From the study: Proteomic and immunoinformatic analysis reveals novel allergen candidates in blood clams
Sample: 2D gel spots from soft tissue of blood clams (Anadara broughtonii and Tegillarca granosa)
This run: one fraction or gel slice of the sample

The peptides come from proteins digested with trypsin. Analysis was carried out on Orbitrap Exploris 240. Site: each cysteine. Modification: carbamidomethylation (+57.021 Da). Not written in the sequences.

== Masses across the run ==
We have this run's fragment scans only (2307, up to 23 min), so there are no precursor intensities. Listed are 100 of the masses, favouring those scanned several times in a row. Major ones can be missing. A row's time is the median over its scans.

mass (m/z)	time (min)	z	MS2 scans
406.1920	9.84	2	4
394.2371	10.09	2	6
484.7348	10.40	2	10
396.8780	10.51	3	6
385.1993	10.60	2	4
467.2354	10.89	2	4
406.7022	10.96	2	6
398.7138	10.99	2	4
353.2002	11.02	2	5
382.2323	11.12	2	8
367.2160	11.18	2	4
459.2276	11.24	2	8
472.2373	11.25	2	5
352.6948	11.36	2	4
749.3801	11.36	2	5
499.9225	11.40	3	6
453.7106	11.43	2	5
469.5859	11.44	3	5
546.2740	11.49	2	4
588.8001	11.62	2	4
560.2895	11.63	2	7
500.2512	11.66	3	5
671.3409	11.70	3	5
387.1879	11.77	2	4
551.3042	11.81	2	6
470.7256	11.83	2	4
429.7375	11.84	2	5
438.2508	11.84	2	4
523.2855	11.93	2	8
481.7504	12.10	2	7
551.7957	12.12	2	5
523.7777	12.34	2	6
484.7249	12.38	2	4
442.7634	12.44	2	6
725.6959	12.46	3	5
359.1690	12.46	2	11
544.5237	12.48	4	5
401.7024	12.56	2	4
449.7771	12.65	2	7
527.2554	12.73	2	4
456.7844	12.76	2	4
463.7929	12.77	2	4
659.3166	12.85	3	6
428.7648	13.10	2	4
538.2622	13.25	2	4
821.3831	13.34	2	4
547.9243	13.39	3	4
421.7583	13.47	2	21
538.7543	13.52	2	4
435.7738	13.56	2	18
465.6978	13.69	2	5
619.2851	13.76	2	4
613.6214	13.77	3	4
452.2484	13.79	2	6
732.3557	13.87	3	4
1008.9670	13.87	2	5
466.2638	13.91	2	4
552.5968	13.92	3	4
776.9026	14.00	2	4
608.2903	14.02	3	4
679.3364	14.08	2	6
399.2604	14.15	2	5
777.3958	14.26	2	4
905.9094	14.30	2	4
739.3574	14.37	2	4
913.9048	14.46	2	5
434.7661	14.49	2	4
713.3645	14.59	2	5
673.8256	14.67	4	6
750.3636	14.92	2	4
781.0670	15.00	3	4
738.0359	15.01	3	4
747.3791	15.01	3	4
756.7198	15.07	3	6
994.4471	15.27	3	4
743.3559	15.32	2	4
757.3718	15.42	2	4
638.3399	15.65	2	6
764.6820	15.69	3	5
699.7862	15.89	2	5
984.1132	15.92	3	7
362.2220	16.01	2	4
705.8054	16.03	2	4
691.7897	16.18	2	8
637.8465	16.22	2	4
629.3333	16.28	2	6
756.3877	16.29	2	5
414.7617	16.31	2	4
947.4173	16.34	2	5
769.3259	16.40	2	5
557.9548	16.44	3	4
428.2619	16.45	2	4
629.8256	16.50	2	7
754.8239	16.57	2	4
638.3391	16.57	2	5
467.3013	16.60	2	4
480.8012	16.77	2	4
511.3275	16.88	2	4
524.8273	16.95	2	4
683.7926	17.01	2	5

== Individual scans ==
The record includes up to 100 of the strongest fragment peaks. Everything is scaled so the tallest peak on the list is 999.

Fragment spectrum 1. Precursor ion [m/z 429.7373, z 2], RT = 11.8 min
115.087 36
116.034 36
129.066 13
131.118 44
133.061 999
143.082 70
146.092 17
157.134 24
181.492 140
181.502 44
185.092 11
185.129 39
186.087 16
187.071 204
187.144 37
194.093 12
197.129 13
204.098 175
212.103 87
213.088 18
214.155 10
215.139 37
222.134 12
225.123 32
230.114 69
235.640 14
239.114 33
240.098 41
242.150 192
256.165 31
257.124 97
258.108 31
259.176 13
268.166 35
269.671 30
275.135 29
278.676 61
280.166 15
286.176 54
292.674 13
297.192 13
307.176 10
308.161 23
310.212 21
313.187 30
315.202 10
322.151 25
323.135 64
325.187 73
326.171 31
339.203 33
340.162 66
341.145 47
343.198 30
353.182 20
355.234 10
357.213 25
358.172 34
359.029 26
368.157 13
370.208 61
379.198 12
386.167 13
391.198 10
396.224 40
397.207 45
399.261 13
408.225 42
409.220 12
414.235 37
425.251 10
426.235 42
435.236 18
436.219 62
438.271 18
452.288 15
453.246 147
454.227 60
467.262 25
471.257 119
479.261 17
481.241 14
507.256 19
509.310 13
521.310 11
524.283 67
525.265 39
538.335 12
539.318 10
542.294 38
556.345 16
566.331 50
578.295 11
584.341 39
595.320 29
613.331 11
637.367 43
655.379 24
What it could be:
1. IQQTIAAN - 99%
Annotation: 133.061 is y1; 187.071 is y2-NH3; 242.150 is b2; 204.098 is y2; 453.246 is b4-H2O; 471.257 is b4; 257.124 is y3-H2O; 212.103 is internal QT-H2O; 325.187 is internal QTI-H2O; 143.082 is internal AA; 230.114 is internal QT; 340.162 is internal QQT-H2O; 370.208 is b3; 454.227 is b4-NH3; 286.176 is internal TIA; 566.331 is b5-H2O; 637.367 is b6-H2O; 185.129 is internal IA; 584.341 is b5; 187.144 is internal TI-CO; 215.139 is internal TI; 414.235 is internal QTIA; 116.034 is y1-NH3; 115.087 is internal AA-CO; 268.166 is internal TIA-H2O; 358.172 is internal QQT; 225.123 is b2-NH3; 258.108 is y3-NH3; 256.165 is internal IAA; 343.198 is internal QTI; 275.135 is y3; 357.213 is internal TIAA; 655.379 is b6; 157.134 is internal IA-CO; 353.182 is b3-NH3; 556.345 is a5; 186.087 is y2-H2O; 197.129 is internal TI-H2O; 214.155 is a2

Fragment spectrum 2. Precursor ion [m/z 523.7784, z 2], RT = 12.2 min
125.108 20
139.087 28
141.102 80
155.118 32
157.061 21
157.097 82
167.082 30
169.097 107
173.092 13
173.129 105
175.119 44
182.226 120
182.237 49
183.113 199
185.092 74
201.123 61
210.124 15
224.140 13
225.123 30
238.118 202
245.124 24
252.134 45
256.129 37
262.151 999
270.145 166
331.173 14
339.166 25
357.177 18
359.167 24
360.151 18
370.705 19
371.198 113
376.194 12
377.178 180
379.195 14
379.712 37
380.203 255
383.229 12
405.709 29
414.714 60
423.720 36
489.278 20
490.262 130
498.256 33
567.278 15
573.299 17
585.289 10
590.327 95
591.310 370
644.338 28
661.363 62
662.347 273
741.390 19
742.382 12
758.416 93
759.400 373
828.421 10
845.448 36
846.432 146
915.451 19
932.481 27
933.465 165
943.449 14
What it could be:
1. LSSPATLN(deam)SR - 99%
Annotation: 262.151 is y2; 759.400 is y7; 591.310 is y5; 662.347 is y6; 380.203 is y7++; 238.118 is internal SPA-H2O; 183.113 is b2-H2O; 377.178 is y3; 270.145 is b3-H2O; 933.465 is y9; 846.432 is y8; 490.262 is y4; 371.198 is y7-H2O++; 169.097 is internal PA; 173.129 is a2; 157.097 is internal SP-CO; 141.102 is internal PA-CO; 185.092 is internal SP; 201.123 is b2; 414.714 is y8-H2O++; 175.119 is y1; 256.129 is internal SPA; 423.720 is y8++; 498.256 is internal PATLN(deam); 167.082 is internal SP-H2O; 644.338 is y6-H2O; 359.167 is y3-H2O; 245.124 is y2-NH3; 741.390 is y7-H2O; 915.451 is y9-H2O; 357.177 is internal SPAT; 360.151 is y3-NH3; 573.299 is y5-H2O; 173.092 is internal AT; 383.229 is internal PATL; 828.421 is y8-H2O; 585.289 is internal PATLN(deam)S

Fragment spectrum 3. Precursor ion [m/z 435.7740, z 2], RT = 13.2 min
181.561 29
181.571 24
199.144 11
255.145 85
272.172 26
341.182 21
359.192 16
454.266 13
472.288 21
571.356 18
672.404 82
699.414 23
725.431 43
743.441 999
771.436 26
What it could be:
1. (me2)-VATVSLPR - 90%
Annotation: 743.441 is y7; 255.145 is y2-NH3; 672.404 is y6; 725.431 is y7-H2O; 272.172 is y2; 472.288 is y4; 571.356 is y5; 359.192 is internal ATVS; 199.144 is b2

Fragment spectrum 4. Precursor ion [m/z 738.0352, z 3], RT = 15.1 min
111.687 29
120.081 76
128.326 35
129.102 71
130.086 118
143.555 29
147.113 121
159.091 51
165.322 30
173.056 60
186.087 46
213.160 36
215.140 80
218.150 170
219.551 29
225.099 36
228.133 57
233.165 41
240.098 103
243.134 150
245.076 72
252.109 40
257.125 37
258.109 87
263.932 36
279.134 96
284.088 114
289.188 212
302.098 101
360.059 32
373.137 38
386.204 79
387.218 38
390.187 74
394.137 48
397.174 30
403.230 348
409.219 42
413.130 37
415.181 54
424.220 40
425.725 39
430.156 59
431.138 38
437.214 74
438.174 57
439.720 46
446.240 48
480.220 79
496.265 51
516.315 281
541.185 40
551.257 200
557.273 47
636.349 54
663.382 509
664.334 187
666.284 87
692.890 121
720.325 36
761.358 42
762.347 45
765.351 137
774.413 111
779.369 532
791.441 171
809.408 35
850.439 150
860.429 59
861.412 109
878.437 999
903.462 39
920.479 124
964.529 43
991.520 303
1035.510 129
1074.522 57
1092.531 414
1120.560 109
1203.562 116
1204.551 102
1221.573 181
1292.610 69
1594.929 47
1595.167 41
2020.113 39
What it could be:
1. LGEHNIDVLEGN(deam)EQFINAAK - 98%
Annotation: 878.437 is b8; 779.369 is b7; 663.382 is y6; 1092.531 is y10; 403.230 is y4; 991.520 is b9; 516.315 is y5; 289.188 is y3; 551.257 is b5; 664.334 is b6; 1221.573 is y11; 791.441 is y7; 218.150 is y2; 243.134 is internal LE; 850.439 is a8; 1035.510 is y9; 920.479 is y8; 147.113 is y1; 130.086 is y1-NH3; 1203.562 is y11-H2O; 284.088 is internal EGN(deam)-H2O; 774.413 is y7-NH3; 1120.560 is b10; 861.412 is b8-NH3; 240.098 is internal EQ-H2O; 1204.551 is y11-NH3; 302.098 is internal EGN(deam); 258.109 is internal EQ; 215.140 is internal LE-CO; 386.204 is y4-NH3; 480.220 is internal HNID; 120.081 is imm. F; 437.214 is b4; 390.187 is b7++; 245.076 is internal N(deam)E; 129.102 is y1-H2O; 1292.610 is b12; 173.056 is internal GN(deam); 860.429 is b8-H2O; 430.156 is internal GN(deam)EQ; 438.174 is internal GEHN; 228.133 is internal NI; 1074.522 is y10-H2O; 636.349 is a6; 415.181 is internal LEGN(deam); 496.265 is b9++; 446.240 is internal FINA; 439.720 is b8++; 186.087 is internal NA; 762.347 is b7-NH3; 761.358 is b7-H2O; 409.219 is a4; 252.109 is internal HN; 903.462 is y8-NH3; 373.137 is internal N(deam)EQ; 431.138 is internal EGN(deam)E; 257.125 is internal NAA; 213.160 is internal VL

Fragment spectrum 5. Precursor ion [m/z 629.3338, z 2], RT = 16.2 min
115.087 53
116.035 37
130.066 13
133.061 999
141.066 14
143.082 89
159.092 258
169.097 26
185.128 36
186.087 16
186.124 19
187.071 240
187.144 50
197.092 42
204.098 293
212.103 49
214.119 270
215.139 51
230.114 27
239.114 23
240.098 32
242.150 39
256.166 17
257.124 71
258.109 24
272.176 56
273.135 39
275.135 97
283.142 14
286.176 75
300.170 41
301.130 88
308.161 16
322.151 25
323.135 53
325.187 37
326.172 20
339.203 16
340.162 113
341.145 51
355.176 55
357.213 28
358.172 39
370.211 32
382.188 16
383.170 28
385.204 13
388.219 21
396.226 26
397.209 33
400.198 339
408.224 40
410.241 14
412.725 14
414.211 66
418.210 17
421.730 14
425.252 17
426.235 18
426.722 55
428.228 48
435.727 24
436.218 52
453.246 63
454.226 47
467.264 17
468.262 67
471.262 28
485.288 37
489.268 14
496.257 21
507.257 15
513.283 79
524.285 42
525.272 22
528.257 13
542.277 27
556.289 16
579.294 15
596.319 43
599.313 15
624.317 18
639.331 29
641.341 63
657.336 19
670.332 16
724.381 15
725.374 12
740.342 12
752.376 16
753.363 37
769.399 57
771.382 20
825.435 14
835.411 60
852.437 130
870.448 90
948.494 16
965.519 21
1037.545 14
Compared with scan 1, the neutral mass is about 399.19 Da heavier. Recurring here: that scan's y1, y2 and y3. Shifted by that mass: scan 1's b2 to 641.341 (b5 here), b3 to 769.399 (b6 here), b4 to 870.448 (b7 here).
What it could be:
1. VNWIQQTIAAN - 99%
Annotation: 133.061 is y1; 400.198 is b3; 204.098 is y2; 214.119 is b2; 159.092 is imm. W; 187.071 is y2-NH3; 852.437 is b7-H2O; 340.162 is internal QQT-H2O; 275.135 is y3; 870.448 is b7; 143.082 is internal AA; 301.130 is internal NW; 513.283 is b4; 286.176 is internal TIA; 257.124 is y3-H2O; 414.211 is internal NWI; 641.341 is b5; 769.399 is b6; 272.176 is internal WI-CO; 115.087 is internal AA-CO; 215.139 is internal TI; 187.144 is internal TI-CO; 212.103 is internal QT-H2O; 428.228 is internal WIQ; 197.092 is b2-NH3; 300.170 is internal WI; 358.172 is internal QQT; 242.150 is internal IQ; 273.135 is internal NW-CO; 116.035 is y1-NH3; 485.288 is a4; 185.128 is internal IA; 370.211 is y4-H2O; 383.170 is b3-NH3; 357.213 is internal TIAA; 471.262 is y5-H2O; 542.277 is internal NWIQ; 230.114 is internal QT; 258.109 is y3-NH3; 496.257 is b4-NH3; 388.219 is y4; 965.519 is b8-H2O; 186.124 is a2; 624.317 is b5-NH3; 256.166 is internal IAA; 752.376 is b6-NH3; 556.289 is internal WIQQ; 382.188 is b3-H2O; 186.087 is y2-H2O; 599.313 is y6-H2O; 489.268 is y5; 1037.545 is b9-NH3

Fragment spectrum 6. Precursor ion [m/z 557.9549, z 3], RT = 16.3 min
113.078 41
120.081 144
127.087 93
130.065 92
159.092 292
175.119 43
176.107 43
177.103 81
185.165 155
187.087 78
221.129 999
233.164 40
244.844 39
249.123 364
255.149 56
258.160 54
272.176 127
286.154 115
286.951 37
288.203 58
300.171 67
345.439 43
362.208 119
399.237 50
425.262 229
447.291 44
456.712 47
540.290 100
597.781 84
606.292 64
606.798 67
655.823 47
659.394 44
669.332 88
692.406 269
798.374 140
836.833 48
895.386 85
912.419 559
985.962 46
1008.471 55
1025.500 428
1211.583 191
What it could be:
1. TFLVWINEEDHLR - 99%
Annotation: 221.129 is a2; 912.419 is y7; 1025.500 is y8; 249.123 is b2; 159.092 is imm. W; 425.262 is y3; 1211.583 is y9; 120.081 is imm. F; 798.374 is y6; 272.176 is internal WI-CO; 362.208 is b3; 286.154 is internal VW; 540.290 is y4; 669.332 is y5; 895.386 is y7-NH3; 597.781 is y9-NH3++; 300.171 is internal WI; 606.798 is y9++ iso1; 606.292 is y9++; 288.203 is y2; 1008.471 is y8-NH3; 258.160 is internal VW-CO; 399.237 is internal LVW; 456.712 is y7++; 655.823 is y10++; 175.119 is y1

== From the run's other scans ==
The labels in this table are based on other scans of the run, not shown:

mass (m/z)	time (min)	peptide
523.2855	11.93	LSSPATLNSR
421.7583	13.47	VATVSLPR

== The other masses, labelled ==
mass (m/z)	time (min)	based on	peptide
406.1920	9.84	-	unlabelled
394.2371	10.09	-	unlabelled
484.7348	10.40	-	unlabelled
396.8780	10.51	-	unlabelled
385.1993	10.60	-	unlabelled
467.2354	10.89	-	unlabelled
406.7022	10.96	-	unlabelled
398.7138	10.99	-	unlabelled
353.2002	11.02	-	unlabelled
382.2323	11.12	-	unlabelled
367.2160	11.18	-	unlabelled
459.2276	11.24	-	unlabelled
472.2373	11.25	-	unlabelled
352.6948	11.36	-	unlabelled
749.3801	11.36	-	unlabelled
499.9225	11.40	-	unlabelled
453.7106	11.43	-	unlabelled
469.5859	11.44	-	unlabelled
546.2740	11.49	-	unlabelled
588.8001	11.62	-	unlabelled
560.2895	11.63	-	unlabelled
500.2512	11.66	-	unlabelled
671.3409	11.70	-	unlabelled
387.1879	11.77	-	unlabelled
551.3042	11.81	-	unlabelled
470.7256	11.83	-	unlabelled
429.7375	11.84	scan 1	IQQTIAAN
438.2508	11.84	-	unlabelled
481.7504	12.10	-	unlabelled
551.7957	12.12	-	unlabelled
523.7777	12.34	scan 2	LSSPATLN(deam)SR
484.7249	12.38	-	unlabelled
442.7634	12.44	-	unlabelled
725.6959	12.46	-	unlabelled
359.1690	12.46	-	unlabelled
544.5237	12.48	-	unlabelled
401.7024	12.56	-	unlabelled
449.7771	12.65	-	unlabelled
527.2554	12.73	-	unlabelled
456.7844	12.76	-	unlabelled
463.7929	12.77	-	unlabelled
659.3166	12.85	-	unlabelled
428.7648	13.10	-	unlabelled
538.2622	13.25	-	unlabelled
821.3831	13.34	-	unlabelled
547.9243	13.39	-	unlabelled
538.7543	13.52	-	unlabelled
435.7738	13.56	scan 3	(me2)-VATVSLPR
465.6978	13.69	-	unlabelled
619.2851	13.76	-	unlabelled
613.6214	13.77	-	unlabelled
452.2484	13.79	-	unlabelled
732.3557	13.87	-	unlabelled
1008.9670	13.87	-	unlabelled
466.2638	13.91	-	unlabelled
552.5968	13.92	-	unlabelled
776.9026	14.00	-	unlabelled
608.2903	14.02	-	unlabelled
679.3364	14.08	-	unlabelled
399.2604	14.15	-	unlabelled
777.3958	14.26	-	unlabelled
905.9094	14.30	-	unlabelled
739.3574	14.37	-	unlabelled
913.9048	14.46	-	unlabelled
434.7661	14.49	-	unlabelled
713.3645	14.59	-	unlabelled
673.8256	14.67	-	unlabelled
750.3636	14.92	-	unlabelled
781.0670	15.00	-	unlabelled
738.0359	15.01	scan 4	LGEHNIDVLEGN(deam)EQFINAAK
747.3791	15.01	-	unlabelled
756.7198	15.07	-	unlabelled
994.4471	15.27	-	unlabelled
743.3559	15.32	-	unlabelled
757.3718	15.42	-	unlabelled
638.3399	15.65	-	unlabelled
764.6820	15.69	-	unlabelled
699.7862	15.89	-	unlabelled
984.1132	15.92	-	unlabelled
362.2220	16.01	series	likely a PEG-type polymer or detergent, in a series with steps of C2H4O
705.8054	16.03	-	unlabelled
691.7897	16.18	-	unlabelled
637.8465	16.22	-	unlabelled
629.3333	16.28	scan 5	VNWIQQTIAAN
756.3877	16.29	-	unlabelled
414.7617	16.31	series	likely a PEG-type polymer or detergent, in a series with steps of C2H4O
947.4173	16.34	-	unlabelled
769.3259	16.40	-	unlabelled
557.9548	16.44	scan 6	TFLVWINEEDHLR
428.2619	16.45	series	likely a PEG-type polymer or detergent, in a series with steps of C2H4O
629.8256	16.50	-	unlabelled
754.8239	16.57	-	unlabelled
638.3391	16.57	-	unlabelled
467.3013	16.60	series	likely a PEG-type polymer or detergent, in a series with steps of C2H4O
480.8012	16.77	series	likely a PEG-type polymer or detergent, in a series with steps of C2H4O
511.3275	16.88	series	likely a PEG-type polymer or detergent, in a series with steps of C2H4O
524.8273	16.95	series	likely a PEG-type polymer or detergent, in a series with steps of C2H4O
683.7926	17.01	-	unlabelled